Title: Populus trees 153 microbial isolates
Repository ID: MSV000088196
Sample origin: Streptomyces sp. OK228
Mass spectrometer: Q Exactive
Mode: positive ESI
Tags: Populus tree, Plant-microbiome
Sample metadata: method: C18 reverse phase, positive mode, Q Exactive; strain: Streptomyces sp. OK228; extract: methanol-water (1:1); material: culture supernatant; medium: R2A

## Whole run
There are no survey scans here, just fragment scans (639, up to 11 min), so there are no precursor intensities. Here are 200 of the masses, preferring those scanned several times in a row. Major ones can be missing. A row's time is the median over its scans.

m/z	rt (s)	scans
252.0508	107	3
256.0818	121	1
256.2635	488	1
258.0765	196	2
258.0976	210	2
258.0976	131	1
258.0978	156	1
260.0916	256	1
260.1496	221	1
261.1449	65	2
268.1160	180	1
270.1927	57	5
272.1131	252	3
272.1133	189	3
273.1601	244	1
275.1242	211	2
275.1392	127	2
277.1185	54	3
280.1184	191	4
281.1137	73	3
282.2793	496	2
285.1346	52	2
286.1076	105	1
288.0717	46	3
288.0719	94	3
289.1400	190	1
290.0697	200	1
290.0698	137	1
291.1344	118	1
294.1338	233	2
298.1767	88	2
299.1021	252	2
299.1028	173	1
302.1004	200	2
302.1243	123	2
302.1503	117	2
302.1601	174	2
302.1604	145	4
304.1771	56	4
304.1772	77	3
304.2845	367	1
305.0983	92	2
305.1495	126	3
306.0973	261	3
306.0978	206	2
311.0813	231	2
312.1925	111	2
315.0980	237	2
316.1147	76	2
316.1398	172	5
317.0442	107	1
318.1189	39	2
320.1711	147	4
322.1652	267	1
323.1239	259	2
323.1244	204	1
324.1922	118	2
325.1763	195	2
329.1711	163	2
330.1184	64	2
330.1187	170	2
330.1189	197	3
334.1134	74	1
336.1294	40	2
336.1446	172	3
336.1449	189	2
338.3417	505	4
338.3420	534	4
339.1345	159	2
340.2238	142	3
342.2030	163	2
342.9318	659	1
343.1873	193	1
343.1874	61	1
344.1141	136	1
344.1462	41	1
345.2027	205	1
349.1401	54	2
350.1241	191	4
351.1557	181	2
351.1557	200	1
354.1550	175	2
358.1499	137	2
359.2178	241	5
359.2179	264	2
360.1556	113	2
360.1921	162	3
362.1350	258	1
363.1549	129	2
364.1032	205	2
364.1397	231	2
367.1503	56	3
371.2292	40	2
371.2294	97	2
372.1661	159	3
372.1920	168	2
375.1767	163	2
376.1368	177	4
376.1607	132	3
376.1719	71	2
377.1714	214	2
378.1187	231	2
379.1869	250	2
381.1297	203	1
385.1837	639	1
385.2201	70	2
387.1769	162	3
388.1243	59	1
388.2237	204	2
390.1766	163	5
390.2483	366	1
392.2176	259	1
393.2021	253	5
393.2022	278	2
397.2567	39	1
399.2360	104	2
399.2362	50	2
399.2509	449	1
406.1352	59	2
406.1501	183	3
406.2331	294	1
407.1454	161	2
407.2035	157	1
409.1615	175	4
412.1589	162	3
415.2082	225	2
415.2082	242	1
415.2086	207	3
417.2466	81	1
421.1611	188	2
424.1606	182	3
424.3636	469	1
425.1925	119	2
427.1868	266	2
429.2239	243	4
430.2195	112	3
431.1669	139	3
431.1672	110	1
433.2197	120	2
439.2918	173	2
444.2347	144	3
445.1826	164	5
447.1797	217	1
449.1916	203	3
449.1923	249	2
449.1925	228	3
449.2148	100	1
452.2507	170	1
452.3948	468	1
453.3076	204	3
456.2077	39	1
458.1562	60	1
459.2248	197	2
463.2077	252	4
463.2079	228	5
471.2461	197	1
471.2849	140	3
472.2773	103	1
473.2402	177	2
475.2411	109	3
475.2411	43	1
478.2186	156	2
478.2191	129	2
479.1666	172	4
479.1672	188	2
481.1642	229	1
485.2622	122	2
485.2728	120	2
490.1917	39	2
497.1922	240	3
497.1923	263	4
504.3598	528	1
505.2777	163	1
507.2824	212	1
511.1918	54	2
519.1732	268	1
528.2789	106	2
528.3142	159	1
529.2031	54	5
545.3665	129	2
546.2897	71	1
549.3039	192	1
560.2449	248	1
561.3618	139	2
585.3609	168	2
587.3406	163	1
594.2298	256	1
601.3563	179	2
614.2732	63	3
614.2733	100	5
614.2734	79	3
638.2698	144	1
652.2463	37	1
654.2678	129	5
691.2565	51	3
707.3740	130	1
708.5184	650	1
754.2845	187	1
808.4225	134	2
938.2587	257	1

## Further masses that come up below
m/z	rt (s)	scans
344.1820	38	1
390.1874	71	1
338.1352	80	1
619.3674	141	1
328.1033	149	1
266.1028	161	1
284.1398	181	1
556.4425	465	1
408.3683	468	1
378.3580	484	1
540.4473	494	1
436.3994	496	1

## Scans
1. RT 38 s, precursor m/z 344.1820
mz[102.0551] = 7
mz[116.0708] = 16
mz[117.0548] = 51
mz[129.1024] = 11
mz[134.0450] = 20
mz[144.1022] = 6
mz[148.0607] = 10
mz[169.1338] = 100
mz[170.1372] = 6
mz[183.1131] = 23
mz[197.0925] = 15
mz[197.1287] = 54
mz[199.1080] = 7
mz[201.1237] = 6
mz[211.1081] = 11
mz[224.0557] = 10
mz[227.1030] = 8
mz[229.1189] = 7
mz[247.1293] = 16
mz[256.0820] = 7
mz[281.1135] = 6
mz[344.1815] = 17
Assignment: [M+H]+ of C15H25N3O6; a weak lead is Pro-Val-Glu, CC(C)C(NC(=O)C1CCCN1)C(=O)NC(CCC(=O)O)C(=O)O or something close to it. Estimated probability 0.51.
Peak assignments: 102.0551: C4H8NO2+; 116.0708: C5H10NO2+; 117.0548: C5H9O3+; 129.1024: C6H13N2O+; 134.0450: C4H8NO4+; 144.1022: C7H14NO2+; 148.0607: C5H10NO4+; 169.1338: C9H17N2O+; 183.1131: C9H15N2O2+; 197.0925: C9H13N2O3+; 197.1287: C10H17N2O2+; 199.1080: C9H15N2O3+; 201.1237: C9H17N2O3+; 211.1081: C10H15N2O3+; 227.1030: C10H15N2O4+; 229.1189: C10H17N2O4+; 247.1293: C10H19N2O5+ (loss of C5H7NO); 256.0820: C11H14NO6+ (loss of C4H12N2); 281.1135: C13H17N2O5+; 344.1815: precursor

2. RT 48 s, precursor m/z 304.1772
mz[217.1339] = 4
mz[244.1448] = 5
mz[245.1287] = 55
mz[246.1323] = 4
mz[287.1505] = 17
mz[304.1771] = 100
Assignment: [M+H]+ of C15H21N5O2; a weak lead is N=C(N)NCCCC1NC(=O)C(Cc2ccccc2)NC1=O or something close to it. Estimated probability 0.66. Class: Carboxylic acids and derivatives.
Peak assignments: 217.1339: C13H17N2O+ (loss of C2H5N3O); 244.1448: C14H18N3O+ (loss of CH4N2O); 245.1287: C14H17N2O2+ (loss of CH5N3); 287.1505: C15H19N4O2+ (loss of NH3); 304.1771: precursor

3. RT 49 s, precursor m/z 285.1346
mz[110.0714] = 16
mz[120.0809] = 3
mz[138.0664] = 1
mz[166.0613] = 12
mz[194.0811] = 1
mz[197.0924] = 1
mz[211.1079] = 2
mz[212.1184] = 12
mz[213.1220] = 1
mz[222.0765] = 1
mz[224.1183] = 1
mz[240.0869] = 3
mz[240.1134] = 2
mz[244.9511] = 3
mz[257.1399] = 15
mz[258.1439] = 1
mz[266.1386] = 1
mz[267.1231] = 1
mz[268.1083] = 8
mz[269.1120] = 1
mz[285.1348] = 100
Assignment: [M+H]+ of C15H16N4O2; a weak lead is CYCLO(-HIS-PHE), O=C1NC(Cc2cnc[nH]2)C(=O)NC1Cc1ccccc1 or something close to it. Estimated probability 0.64. Class: Carboxylic acids and derivatives.
Peak assignments: 110.0714: C5H8N3+; 120.0809: C8H10N+; 138.0664: C6H8N3O+; 166.0613: C7H8N3O2+; 212.1184: C13H14N3+ (loss of C2H3NO2); 224.1183: C14H14N3+ (loss of CH3NO2); 240.1134: C14H14N3O+ (loss of CH3NO); 257.1399: C14H17N4O+ (loss of CO); 268.1083: C15H14N3O2+ (loss of NH3); 285.1348: precursor

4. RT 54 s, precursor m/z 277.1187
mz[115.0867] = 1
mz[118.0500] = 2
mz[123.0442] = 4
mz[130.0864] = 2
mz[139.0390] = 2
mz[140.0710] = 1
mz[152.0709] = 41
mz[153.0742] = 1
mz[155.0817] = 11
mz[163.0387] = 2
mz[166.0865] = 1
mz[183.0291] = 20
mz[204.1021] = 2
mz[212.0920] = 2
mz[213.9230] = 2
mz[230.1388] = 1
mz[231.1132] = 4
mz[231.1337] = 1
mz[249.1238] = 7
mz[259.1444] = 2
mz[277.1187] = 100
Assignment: [M+H]+ of C14H16N2O4; probably JS-3, O=C1NC(Cc2ccc(O)c(O)c2)C(=O)N2CCCC12 or a near isomer. Estimated probability 0.72.
Peak assignments: 118.0500: C4H8NO3+; 123.0442: C7H7O2+; 139.0390: C7H7O3+; 152.0709: C8H10NO2+; 155.0817: C7H11N2O2+; 212.0920: C10H14NO4+ (loss of C4H3N); 231.1132: C13H15N2O2+ (loss of CH2O2); 249.1238: C13H17N2O3+ (loss of CO); 277.1187: precursor

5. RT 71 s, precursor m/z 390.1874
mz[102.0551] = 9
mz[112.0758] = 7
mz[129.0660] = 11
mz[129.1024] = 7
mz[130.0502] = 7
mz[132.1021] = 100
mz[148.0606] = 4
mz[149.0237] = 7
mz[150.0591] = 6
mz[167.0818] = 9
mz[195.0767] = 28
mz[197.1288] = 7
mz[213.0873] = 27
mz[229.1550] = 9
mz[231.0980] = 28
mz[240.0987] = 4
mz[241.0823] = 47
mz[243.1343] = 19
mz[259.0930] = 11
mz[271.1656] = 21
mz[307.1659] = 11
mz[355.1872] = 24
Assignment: [M+H]+ of C16H27N3O8; a weak lead is Glu-Ile-Glu, CCC(C)C(NC(=O)C(N)CCC(=O)O)C(=O)NC(CCC(=O)O)C(=O)O or something close to it. Estimated probability 0.51.
Peak assignments: 102.0551: C4H8NO2+; 112.0758: C6H10NO+; 129.0660: C5H9N2O2+; 129.1024: C6H13N2O+; 130.0502: C5H8NO3+; 132.1021: C6H14NO2+; 148.0606: C5H10NO4+; 149.0237: C8H5O3+; 167.0818: C8H11N2O2+; 195.0767: C9H11N2O3+; 197.1288: C10H17N2O2+; 213.0873: C9H13N2O4+; 229.1550: C11H21N2O3+; 231.0980: C9H15N2O5+; 240.0987: C10H14N3O4+; 241.0823: C10H13N2O5+; 243.1343: C11H19N2O4+; 259.0930: C10H15N2O6+; 271.1656: C13H23N2O4+

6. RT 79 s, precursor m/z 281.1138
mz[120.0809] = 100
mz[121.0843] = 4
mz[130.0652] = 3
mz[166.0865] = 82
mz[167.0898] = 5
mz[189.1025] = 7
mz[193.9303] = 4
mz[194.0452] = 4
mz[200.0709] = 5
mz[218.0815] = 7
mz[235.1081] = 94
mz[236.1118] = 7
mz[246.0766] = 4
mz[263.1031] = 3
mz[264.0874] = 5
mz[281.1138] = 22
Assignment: C13H16N2O5, [M+H]+: Asp-Phe or an isomer (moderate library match). NC(CC(=O)O)C(O)=NC(Cc1ccccc1)C(=O)O.
Peak assignments: 120.0809: C8H10N+; 130.0652: C9H8N+; 166.0865: C9H12NO2+; 189.1025: C11H13N2O+ (loss of C2H4O4); 200.0709: C12H10NO2+; 218.0815: C12H12NO3+ (loss of CH5NO2); 235.1081: C12H15N2O3+ (loss of CH2O2); 246.0766: C13H12NO4+ (loss of H2O + NH3); 263.1031: C13H15N2O4+ (loss of H2O); 264.0874: C13H14NO5+ (loss of NH3); 281.1138: precursor

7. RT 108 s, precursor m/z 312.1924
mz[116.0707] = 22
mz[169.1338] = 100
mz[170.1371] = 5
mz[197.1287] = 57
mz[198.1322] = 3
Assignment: [M+H]+ of C15H25N3O4; a weak lead is Pro-Val-Pro, CC(C)C(NC(=O)C1CCCN1)C(=O)N1CCCC1C(=O)O or something close to it. Estimated probability 0.52.
Ranked candidates for C15H25N3O4 [M+H]+: Pro-Val-Pro, CC(C)C(NC(=O)C1CCCN1)C(=O)N1CCCC1C(=O)O, p=0.30; Val-pro-pro, CC(C)C(N)C(=O)N1CCCC1C(=O)N1CCCC1C(=O)O, p=0.11; something else, p=0.59
Peak assignments: 116.0707: C5H10NO2+; 169.1338: C9H17N2O+; 197.1287: C10H17N2O2+

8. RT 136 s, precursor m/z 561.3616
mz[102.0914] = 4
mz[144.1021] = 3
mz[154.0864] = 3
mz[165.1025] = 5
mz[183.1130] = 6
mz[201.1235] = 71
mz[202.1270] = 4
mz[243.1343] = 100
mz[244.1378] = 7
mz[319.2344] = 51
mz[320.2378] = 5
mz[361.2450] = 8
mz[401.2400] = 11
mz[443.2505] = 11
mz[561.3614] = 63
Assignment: deferoxamine, C25H48N6O8, [M+H]+, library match (level 2). SMILES C(CCCNC(=O)CCC(=O)N(O)CCCCCNC(=O)CCC(=O)N(O)CCCCCN)CN(O)C(C)=O.
Peak assignments: 102.0914: C5H12NO+; 144.1021: C7H14NO2+ (piece *CCCCCN(O)C(C)=O); 154.0864: C8H12NO2+; 165.1025: C9H13N2O+; 183.1130: C9H15N2O2+; 201.1235: C9H17N2O3+; 243.1343: C11H19N2O4+ (piece *C(=O)CCC(=O)NCCCCCN(O)C(C)=O); 319.2344: C14H31N4O4+ (piece *N(O)CCCCCNC(=O)CCC(=O)N(O)CCCCCN); 361.2450: C16H33N4O5+; 401.2400: C18H33N4O6+; 443.2505: C20H35N4O7+; 561.3614: precursor

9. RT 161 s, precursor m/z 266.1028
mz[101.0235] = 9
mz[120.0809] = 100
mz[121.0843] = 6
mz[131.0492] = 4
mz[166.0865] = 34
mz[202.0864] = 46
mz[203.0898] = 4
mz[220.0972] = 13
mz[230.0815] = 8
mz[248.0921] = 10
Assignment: Likely N-succinyl-phenylalanine, O=C(O)CCC(=O)NC(Cc1ccccc1)C(=O)O (C13H15NO5, [M+H]+). Estimated probability 0.74.
Ranked candidates for C13H15NO5 [M+H]+: N-succinyl-phenylalanine, O=C(O)CCC(=O)NC(Cc1ccccc1)C(=O)O, p=0.74; something else, p=0.26
Peak assignments: 101.0235: C4H5O3+ (piece *C(=O)CCC(=O)O); 120.0809: C8H10N+ phenylalanine immonium; 166.0865: C9H12NO2+ (piece *NC(Cc1ccccc1)C(=O)O); 202.0864: C12H12NO2+ (loss of CH2O2 + H2O); 220.0972: C12H14NO3+ (loss of CH2O2); 230.0815: C13H12NO3+ (loss of 2 H2O); 248.0921: C13H14NO4+ (loss of H2O)

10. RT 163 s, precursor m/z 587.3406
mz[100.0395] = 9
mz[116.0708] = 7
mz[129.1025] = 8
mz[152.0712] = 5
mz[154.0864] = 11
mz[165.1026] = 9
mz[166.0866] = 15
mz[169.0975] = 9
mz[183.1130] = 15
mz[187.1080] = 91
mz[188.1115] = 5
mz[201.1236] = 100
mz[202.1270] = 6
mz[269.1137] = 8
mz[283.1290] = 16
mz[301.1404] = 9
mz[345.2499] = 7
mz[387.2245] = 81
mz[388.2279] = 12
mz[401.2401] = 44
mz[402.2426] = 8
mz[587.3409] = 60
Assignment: [M+H]+ of C26H46N6O9. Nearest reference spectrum desmethylenylnocardamine, C1CC(=O)NCCCCCN(O)C(=O)CCC(=O)NCCCCN(O)C(=O)CCC(=O)NCCCCCN(O)C1=O; the fit is partial, so an isomer is as likely.
Peak assignments: 100.0395: C4H6NO2+; 152.0712: C8H10NO2+; 154.0864: C8H12NO2+; 165.1026: C9H13N2O+; 166.0866: C9H12NO2+; 169.0975: C8H13N2O2+; 183.1130: C9H15N2O2+; 187.1080: C8H15N2O3+; 201.1236: C9H17N2O3+; 269.1137: C12H17N2O5+; 283.1290: C13H19N2O5+; 387.2245: C17H31N4O6+; 401.2401: C18H33N4O6+; 587.3409: precursor

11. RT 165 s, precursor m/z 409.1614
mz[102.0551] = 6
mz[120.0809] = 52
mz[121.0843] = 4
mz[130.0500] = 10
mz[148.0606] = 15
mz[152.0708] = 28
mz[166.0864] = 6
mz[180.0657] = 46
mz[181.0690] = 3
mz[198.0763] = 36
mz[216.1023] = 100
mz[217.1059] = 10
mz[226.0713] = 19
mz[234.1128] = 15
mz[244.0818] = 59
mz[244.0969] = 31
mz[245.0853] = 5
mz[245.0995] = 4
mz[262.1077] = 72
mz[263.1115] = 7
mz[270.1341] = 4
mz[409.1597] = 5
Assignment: [M+H]+ of C19H24N2O8; a weak lead is O=C(O)CCCC(=O)NC(CCC(=O)O)C(=O)NC(Cc1ccccc1)C(=O)O or something close to it. Estimated probability 0.52.
Ranked candidates for C19H24N2O8 [M+H]+: O=C(O)CCCC(=O)NC(CCC(=O)O)C(=O)NC(Cc1ccccc1)C(=O)O, p=0.33; something else, p=0.67
Peak assignments: 102.0551: C4H8NO2+; 120.0809: C8H10N+; 130.0500: C5H8NO3+; 148.0606: C5H10NO4+; 152.0708: C8H10NO2+; 166.0864: C9H12NO2+; 180.0657: C9H10NO3+; 198.0763: C9H12NO4+; 216.1023: C13H14NO2+; 226.0713: C10H12NO5+; 234.1128: C13H16NO3+; 244.0818: C10H14NO6+; 244.0969: C14H14NO3+; 262.1077: C14H16NO4+; 270.1341: C13H20NO5+; 409.1597: precursor

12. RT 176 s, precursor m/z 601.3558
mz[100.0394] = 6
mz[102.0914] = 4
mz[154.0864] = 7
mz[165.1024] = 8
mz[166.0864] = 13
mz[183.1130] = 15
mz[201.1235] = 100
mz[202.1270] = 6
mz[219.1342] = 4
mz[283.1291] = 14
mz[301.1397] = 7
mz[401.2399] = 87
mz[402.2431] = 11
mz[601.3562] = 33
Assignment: [M+H]+ of deferrioxamine E (C27H48N6O9); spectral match. O=C1CCC(=O)N(O)CCCCCNC(=O)CCC(=O)N(O)CCCCCNC(=O)CCC(=O)N(O)CCCCCN1.
Peak assignments: 100.0394: C4H6NO2+; 102.0914: C5H12NO+; 154.0864: C8H12NO2+; 165.1024: C9H13N2O+; 166.0864: C9H12NO2+; 183.1130: C9H15N2O2+; 201.1235: C9H17N2O3+; 219.1342: C9H19N2O4+; 283.1291: C13H19N2O5+; 301.1397: C13H21N2O6+; 401.2399: C18H33N4O6+; 601.3562: precursor

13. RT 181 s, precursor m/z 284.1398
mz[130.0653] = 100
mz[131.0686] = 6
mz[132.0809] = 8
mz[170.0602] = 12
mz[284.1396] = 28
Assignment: [M+H]+, C16H17N3O2, O=C1NC(Cc2c[nH]c3ccccc23)C(=O)N2CCCC12, cyclo(L-Trp-L-Pro) [level 2].
Peak assignments: 130.0653: C9H8N+ indolylmethyl (quinolinium); 132.0809: C9H10N+ (piece *Cc1c[nH]c2ccccc12); 170.0602: C11H8NO+; 284.1396: precursor

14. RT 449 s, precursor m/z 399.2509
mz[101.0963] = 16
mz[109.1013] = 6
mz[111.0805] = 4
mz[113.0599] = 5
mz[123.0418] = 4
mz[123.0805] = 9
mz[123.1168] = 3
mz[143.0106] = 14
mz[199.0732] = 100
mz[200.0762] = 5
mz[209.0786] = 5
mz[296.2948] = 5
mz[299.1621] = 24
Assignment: Likely Tri(butoxyethyl)phosphate, CCCCOCCOP(=O)(OCCOCCCC)OCCOCCCC (C18H39O7P, [M+H]+). Estimated probability 0.87. Class: Organic phosphoric acids and derivatives.
Ranked candidates for C18H39O7P [M+H]+: Tri(butoxyethyl)phosphate, CCCCOCCOP(=O)(OCCOCCCC)OCCOCCCC, p=0.87; something else, p=0.13
Peak assignments: 101.0963: C6H13O+ (piece *CCOCCCC); 109.1013: C8H13+; 113.0599: C6H9O2+; 123.0805: C8H11O+; 143.0106: C2H8O5P+; 199.0732: C6H16O5P+; 299.1621: C12H28O6P+ (piece *OP(=O)(OCCOCCCC)OCCOCCCC)

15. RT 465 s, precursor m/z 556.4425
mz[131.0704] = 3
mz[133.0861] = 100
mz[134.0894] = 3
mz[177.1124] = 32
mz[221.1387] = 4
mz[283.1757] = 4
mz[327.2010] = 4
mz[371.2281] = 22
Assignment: [M+NH4]+ of C28H58O9; a weak lead is Octaethylene glycol monododecyl ether, CCCCCCCCCCCCOCCOCCOCCOCCOCCOCCOCCOCCO or something close to it. Estimated probability 0.68. Class: Organooxygen compounds.
Peak assignments: 133.0861: C6H13O3+; 177.1124: C8H17O4+; 283.1757: C12H27O7+; 371.2281: C16H35O9+

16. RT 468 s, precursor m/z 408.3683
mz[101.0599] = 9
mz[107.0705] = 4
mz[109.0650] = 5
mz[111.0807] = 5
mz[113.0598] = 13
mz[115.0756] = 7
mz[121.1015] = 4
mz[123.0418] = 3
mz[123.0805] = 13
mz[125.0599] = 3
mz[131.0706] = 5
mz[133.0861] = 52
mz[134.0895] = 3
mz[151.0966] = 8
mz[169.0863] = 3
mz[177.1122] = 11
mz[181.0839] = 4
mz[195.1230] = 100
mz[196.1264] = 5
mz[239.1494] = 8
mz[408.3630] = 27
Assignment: [M+NH4]+ of C22H46O5; a weak lead is 2-[2-[2-(2-tetradecoxyethoxy)ethoxy]ethoxy]ethanol, CCCCCCCCCCCCCCOCCOCCOCCOCCO or something close to it. Estimated probability 0.68.
Peak assignments: 101.0599: C5H9O2+; 107.0705: C4H11O3+; 109.0650: C7H9O+; 111.0807: C7H11O+; 113.0598: C6H9O2+; 115.0756: C6H11O2+; 123.0805: C8H11O+; 131.0706: C6H11O3+; 151.0966: C6H15O4+; 195.1230: C8H19O5+

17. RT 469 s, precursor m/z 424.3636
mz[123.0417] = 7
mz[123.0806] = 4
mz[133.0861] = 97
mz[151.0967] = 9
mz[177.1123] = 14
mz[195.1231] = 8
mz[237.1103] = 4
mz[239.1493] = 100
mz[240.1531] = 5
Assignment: [M+NH4]+ of C22H46O6; probably Laureth-5, CCCCCCCCCCCCOCCOCCOCCOCCOCCO or a near isomer. Estimated probability 0.79.
Ranked candidates for C22H46O6 [M+NH4]+: Laureth-5, CCCCCCCCCCCCOCCOCCOCCOCCOCCO, p=0.44; CCCCCCCCCCC(C)OCCOCCOCCOCCOCCO, p=0.17; CCCCCCCCCC(CC)OCCOCCOCCOCCOCCO, p=0.04; CCCCCCCC(CCCC)OCCOCCOCCOCCOCCO, p=0.03; something else, p=0.32
Peak assignments: 123.0806: C8H11O+; 151.0967: C6H15O4+; 195.1231: C8H19O5+; 239.1493: C10H23O6+

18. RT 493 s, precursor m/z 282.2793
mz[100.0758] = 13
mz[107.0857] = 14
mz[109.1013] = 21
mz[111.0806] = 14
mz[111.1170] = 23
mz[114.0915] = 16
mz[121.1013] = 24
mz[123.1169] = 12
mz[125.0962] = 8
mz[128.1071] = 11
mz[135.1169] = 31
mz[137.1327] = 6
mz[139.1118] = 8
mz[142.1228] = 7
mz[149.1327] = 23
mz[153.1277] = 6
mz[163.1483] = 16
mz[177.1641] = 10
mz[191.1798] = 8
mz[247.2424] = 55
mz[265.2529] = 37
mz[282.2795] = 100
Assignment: Tentatively the lipid FA 18:1 amide (C18H35NO, [M+H]+). Estimated probability 0.52.
Peak assignments: 100.0758: C5H10NO+; 107.0857: C8H11+; 109.1013: C8H13+; 111.0806: C7H11O+; 111.1170: C8H15+; 114.0915: C6H12NO+; 121.1013: C9H13+; 123.1169: C9H15+; 125.0962: C8H13O+; 128.1071: C7H14NO+; 135.1169: C10H15+; 137.1327: C10H17+; 139.1118: C9H15O+; 142.1228: C8H16NO+; 149.1327: C11H17+; 153.1277: C10H17O+; 247.2424: C18H31+ (loss of H2O + NH3); 265.2529: C18H33O+ (loss of NH3); 282.2795: precursor

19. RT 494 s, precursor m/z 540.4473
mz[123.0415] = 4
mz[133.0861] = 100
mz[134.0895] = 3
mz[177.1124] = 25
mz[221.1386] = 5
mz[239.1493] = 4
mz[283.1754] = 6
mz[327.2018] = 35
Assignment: [M+NH4]+ of C28H58O8; a weak lead is CCCCCCCCCCCCCCOCCOCCOCCOCCOCCOCCOCCO or something close to it. Estimated probability 0.51.
Peak assignments: 283.1754: C12H27O7+; 327.2018: C14H31O8+

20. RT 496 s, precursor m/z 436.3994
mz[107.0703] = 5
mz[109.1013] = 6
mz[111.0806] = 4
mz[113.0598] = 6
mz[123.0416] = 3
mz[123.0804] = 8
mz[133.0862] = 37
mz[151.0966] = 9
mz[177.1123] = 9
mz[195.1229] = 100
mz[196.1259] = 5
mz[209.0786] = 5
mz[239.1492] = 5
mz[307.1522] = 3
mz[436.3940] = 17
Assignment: [M+NH4]+ of C24H50O5; a weak lead is 2-[2-[2-(2-hexadecoxyethoxy)ethoxy]ethoxy]ethanol, CCCCCCCCCCCCCCCCOCCOCCOCCOCCO or something close to it. Estimated probability 0.68.
Peak assignments: 107.0703: C4H11O3+; 109.1013: C8H13+; 113.0598: C6H9O2+; 123.0804: C8H11O+; 151.0966: C6H15O4+; 195.1229: C8H19O5+

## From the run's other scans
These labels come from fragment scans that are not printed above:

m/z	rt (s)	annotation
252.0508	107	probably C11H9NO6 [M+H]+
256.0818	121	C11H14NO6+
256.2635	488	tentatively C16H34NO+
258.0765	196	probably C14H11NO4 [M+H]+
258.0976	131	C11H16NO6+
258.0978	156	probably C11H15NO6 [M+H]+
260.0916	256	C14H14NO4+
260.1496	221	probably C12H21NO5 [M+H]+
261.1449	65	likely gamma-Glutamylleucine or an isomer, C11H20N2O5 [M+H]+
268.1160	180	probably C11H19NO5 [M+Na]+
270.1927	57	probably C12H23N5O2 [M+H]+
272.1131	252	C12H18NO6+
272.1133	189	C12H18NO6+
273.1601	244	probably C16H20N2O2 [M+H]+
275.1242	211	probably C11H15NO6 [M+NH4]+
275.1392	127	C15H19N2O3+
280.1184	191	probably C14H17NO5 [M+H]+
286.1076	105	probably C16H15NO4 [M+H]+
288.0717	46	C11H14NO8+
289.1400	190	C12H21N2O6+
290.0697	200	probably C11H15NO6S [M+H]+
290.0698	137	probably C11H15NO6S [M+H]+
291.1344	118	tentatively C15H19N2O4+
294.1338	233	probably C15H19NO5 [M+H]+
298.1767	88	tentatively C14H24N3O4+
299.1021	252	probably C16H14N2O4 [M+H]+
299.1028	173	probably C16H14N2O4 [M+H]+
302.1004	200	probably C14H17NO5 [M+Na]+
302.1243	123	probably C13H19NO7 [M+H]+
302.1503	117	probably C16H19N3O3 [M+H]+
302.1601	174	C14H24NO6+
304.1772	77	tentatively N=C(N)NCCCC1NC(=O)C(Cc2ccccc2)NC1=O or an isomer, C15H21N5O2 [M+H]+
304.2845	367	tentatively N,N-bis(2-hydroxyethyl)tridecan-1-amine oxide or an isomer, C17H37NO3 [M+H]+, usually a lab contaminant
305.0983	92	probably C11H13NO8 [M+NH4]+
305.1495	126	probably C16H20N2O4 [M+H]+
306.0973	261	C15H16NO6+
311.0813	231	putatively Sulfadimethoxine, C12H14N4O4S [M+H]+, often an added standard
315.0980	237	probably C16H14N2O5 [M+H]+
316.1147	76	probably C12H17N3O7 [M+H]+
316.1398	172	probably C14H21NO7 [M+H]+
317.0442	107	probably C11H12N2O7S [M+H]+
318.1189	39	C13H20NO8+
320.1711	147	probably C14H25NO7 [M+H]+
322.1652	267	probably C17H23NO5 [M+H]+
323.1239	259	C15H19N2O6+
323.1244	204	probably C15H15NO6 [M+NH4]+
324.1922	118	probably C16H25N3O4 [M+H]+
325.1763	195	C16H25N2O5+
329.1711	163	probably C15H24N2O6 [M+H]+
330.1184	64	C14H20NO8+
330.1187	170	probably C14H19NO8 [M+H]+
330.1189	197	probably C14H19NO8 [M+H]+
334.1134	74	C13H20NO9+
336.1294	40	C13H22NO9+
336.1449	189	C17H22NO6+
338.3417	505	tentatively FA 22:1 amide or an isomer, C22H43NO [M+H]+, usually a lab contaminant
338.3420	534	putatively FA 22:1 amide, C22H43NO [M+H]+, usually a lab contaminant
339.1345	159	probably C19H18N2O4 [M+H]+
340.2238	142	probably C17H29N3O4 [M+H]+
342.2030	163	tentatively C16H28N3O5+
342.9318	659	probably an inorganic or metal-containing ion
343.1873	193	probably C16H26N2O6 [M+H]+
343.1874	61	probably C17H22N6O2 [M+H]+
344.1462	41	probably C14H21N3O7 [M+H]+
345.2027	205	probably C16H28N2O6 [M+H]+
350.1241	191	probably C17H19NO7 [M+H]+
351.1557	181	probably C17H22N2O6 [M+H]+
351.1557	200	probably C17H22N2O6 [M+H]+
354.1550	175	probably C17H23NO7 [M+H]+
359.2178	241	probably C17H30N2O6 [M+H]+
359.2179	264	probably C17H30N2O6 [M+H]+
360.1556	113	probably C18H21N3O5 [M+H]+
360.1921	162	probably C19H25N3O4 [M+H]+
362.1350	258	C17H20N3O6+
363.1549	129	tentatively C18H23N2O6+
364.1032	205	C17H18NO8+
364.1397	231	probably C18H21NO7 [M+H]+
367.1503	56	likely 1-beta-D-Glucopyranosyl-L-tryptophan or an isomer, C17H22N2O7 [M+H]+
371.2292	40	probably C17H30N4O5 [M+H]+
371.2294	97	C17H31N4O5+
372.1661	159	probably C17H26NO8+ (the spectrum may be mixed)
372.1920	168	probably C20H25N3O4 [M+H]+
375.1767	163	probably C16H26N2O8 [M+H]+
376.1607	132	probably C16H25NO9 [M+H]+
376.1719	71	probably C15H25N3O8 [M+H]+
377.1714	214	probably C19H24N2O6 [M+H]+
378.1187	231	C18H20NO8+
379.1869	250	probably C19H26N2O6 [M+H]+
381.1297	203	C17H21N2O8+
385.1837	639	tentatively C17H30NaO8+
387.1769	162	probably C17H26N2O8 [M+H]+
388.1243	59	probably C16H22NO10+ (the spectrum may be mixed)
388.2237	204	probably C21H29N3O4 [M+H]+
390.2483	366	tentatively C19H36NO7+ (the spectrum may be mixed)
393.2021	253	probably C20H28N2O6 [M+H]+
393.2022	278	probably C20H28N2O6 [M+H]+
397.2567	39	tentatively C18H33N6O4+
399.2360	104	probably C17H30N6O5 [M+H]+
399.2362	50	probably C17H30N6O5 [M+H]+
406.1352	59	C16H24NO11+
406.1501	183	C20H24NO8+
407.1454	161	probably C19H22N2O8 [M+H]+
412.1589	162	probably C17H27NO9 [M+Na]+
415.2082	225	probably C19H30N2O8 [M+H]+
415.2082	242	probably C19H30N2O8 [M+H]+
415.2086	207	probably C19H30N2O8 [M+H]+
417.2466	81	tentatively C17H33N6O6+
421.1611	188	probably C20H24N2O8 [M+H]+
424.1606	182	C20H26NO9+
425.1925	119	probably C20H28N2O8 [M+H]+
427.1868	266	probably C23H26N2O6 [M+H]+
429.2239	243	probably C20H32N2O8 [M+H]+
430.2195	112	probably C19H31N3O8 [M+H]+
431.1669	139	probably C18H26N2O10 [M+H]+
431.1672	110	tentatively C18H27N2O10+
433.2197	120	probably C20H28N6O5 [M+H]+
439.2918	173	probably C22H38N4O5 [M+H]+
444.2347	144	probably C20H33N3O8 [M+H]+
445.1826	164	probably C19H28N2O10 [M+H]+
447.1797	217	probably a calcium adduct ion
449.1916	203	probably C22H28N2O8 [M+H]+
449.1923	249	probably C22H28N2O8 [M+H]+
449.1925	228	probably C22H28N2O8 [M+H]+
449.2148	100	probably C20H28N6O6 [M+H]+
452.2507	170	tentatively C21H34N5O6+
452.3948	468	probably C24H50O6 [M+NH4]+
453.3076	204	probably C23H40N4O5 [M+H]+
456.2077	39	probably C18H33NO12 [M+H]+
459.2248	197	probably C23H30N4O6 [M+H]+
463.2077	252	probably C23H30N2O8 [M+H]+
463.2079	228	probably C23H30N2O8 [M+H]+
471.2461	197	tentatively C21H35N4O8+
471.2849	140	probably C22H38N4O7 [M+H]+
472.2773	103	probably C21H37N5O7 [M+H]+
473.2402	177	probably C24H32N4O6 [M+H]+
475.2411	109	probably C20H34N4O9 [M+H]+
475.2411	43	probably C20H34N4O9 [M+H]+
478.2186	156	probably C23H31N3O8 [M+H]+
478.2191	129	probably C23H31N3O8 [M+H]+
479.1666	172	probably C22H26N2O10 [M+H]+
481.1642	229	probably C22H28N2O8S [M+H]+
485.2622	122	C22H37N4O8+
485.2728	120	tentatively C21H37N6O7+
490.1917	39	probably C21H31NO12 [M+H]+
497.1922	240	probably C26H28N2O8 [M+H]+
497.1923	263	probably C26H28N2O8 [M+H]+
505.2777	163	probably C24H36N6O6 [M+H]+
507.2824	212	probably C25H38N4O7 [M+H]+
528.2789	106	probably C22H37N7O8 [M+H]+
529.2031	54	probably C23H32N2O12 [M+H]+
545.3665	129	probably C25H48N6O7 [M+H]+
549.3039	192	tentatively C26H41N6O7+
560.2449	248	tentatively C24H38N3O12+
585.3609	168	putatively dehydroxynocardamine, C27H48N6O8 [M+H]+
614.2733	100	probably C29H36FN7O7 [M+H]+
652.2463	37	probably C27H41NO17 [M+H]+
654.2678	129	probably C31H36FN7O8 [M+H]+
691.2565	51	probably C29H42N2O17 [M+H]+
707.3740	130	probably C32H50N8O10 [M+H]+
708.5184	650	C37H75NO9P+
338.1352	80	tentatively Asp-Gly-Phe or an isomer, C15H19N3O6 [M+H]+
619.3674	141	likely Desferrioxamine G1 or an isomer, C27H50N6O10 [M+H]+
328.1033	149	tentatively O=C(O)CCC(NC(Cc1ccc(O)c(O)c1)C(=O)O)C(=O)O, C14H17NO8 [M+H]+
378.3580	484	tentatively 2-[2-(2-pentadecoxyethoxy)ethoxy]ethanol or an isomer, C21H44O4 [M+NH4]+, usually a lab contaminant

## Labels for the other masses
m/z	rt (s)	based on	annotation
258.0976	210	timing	probably [M+H]+ of the molecule that gives 275.1242 (C11H15NO6)
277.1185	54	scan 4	likely JS-3 or an isomer, C14H16N2O4 [M+H]+
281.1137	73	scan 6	tentatively Asp-Phe or an isomer, C13H16N2O5 [M+H]+
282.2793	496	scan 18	tentatively FA 18:1 amide, C18H35NO [M+H]+, usually a lab contaminant
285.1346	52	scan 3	tentatively CYCLO(-HIS-PHE) or an isomer, C15H16N4O2 [M+H]+
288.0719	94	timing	probably [M+H]+ of the molecule that gives 305.0983 (C11H13NO8)
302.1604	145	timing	probably [M+H-H2O]+ of the molecule that gives 320.1711 (C14H25NO7)
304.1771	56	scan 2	tentatively N=C(N)NCCCC1NC(=O)C(Cc2ccccc2)NC1=O or an isomer, C15H21N5O2 [M+H]+
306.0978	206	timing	probably [M+H]+ of the molecule that gives 323.1244 (C15H15NO6)
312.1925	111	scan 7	tentatively Pro-Val-Pro or an isomer, C15H25N3O4 [M+H]+
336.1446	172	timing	probably [M+H-H2O]+ of the molecule that gives 354.1550 (C17H23NO7)
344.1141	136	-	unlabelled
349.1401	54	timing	probably [M+H-H2O]+ of the molecule that gives 367.1503 (likely 1-beta-D-Glucopyranosyl-L-tryptophan or an isomer)
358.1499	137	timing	probably [M+H-H2O]+ of the molecule that gives 376.1607 (C16H25NO9)
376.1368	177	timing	probably [M+Na]+ of the molecule that gives 354.1550 (C17H23NO7)
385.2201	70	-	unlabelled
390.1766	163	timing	probably [M+H]+ of the molecule that gives 412.1589 (C17H27NO9)
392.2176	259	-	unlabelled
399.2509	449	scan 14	likely Tri(butoxyethyl)phosphate, C18H39O7P [M+H]+, usually a lab contaminant
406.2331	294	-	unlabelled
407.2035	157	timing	probably [M+NH4]+ of the molecule that gives 412.1589 (C17H27NO9)
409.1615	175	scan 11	tentatively O=C(O)CCCC(=O)NC(CCC(=O)O)C(=O)NC(Cc1ccccc1)C(=O)O or an isomer, C19H24N2O8 [M+H]+
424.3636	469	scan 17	likely Laureth-5 or an isomer, C22H46O6 [M+NH4]+, usually a lab contaminant
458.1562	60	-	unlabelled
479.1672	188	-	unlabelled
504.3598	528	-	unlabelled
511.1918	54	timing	probably [M+H-H2O]+ of the molecule that gives 529.2031 (C23H32N2O12)
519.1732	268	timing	probably [M+Na]+ of the molecule that gives 497.1923 (C26H28N2O8)
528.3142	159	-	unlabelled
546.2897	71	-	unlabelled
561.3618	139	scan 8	putatively deferoxamine, C25H48N6O8 [M+H]+
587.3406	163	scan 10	tentatively desmethylenylnocardamine or an isomer, C26H46N6O9 [M+H]+
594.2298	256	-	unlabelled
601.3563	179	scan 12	putatively deferrioxamine E, C27H48N6O9 [M+H]+
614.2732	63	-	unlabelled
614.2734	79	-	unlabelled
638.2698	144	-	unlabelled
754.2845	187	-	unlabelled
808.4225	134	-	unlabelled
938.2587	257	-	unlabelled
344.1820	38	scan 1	tentatively Pro-Val-Glu or an isomer, C15H25N3O6 [M+H]+
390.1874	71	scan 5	tentatively Glu-Ile-Glu or an isomer, C16H27N3O8 [M+H]+
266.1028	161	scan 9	likely N-succinyl-phenylalanine, C13H15NO5 [M+H]+
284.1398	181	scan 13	putatively cyclo(L-Trp-L-Pro), C16H17N3O2 [M+H]+
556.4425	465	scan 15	tentatively Octaethylene glycol monododecyl ether or an isomer, C28H58O9 [M+NH4]+, usually a lab contaminant
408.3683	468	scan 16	tentatively 2-[2-[2-(2-tetradecoxyethoxy)ethoxy]ethoxy]ethanol or an isomer, C22H46O5 [M+NH4]+, usually a lab contaminant
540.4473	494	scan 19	tentatively CCCCCCCCCCCCCCOCCOCCOCCOCCOCCOCCOCCO or an isomer, C28H58O8 [M+NH4]+, usually a lab contaminant
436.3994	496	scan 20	tentatively 2-[2-[2-(2-hexadecoxyethoxy)ethoxy]ethoxy]ethanol or an isomer, C24H50O5 [M+NH4]+, usually a lab contaminant

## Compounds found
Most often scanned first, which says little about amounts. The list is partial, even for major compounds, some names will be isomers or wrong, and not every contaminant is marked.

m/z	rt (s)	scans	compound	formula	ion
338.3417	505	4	tentatively FA 22:1 amide or an isomer, usually a lab contaminant	C22H43NO	[M+H]+
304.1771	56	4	tentatively N=C(N)NCCCC1NC(=O)C(Cc2ccccc2)NC1=O or an isomer	C15H21N5O2	[M+H]+
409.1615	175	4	tentatively O=C(O)CCCC(=O)NC(CCC(=O)O)C(=O)NC(Cc1ccccc1)C(=O)O or an isomer	C19H24N2O8	[M+H]+
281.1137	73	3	tentatively Asp-Phe or an isomer	C13H16N2O5	[M+H]+
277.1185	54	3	likely JS-3 or an isomer	C14H16N2O4	[M+H]+
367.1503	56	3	likely 1-beta-D-Glucopyranosyl-L-tryptophan or an isomer	C17H22N2O7	[M+H]+
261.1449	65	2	likely gamma-Glutamylleucine or an isomer	C11H20N2O5	[M+H]+
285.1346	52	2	tentatively CYCLO(-HIS-PHE) or an isomer	C15H16N4O2	[M+H]+
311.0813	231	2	putatively Sulfadimethoxine, often an added standard	C12H14N4O4S	[M+H]+
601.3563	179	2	putatively deferrioxamine E	C27H48N6O9	[M+H]+
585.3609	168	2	putatively dehydroxynocardamine	C27H48N6O8	[M+H]+
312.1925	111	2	tentatively Pro-Val-Pro or an isomer	C15H25N3O4	[M+H]+
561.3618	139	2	putatively deferoxamine	C25H48N6O8	[M+H]+
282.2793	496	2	tentatively FA 18:1 amide, usually a lab contaminant	C18H35NO	[M+H]+
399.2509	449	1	likely Tri(butoxyethyl)phosphate, usually a lab contaminant	C18H39O7P	[M+H]+
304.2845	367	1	tentatively N,N-bis(2-hydroxyethyl)tridecan-1-amine oxide or an isomer, usually a lab contaminant	C17H37NO3	[M+H]+
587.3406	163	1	tentatively desmethylenylnocardamine or an isomer	C26H46N6O9	[M+H]+
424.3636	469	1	likely Laureth-5 or an isomer, usually a lab contaminant	C22H46O6	[M+NH4]+
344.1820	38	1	tentatively Pro-Val-Glu or an isomer	C15H25N3O6	[M+H]+
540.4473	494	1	tentatively CCCCCCCCCCCCCCOCCOCCOCCOCCOCCOCCOCCO or an isomer, usually a lab contaminant	C28H58O8	[M+NH4]+
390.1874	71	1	tentatively Glu-Ile-Glu or an isomer	C16H27N3O8	[M+H]+
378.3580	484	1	tentatively 2-[2-(2-pentadecoxyethoxy)ethoxy]ethanol or an isomer, usually a lab contaminant	C21H44O4	[M+NH4]+
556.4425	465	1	tentatively Octaethylene glycol monododecyl ether or an isomer, usually a lab contaminant	C28H58O9	[M+NH4]+
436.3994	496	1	tentatively 2-[2-[2-(2-hexadecoxyethoxy)ethoxy]ethoxy]ethanol or an isomer, usually a lab contaminant	C24H50O5	[M+NH4]+
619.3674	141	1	likely Desferrioxamine G1 or an isomer	C27H50N6O10	[M+H]+
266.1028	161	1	likely N-succinyl-phenylalanine	C13H15NO5	[M+H]+
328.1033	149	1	tentatively O=C(O)CCC(NC(Cc1ccc(O)c(O)c1)C(=O)O)C(=O)O	C14H17NO8	[M+H]+
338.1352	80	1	tentatively Asp-Gly-Phe or an isomer	C15H19N3O6	[M+H]+
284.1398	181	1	putatively cyclo(L-Trp-L-Pro)	C16H17N3O2	[M+H]+
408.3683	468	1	tentatively 2-[2-[2-(2-tetradecoxyethoxy)ethoxy]ethoxy]ethanol or an isomer, usually a lab contaminant	C22H46O5	[M+NH4]+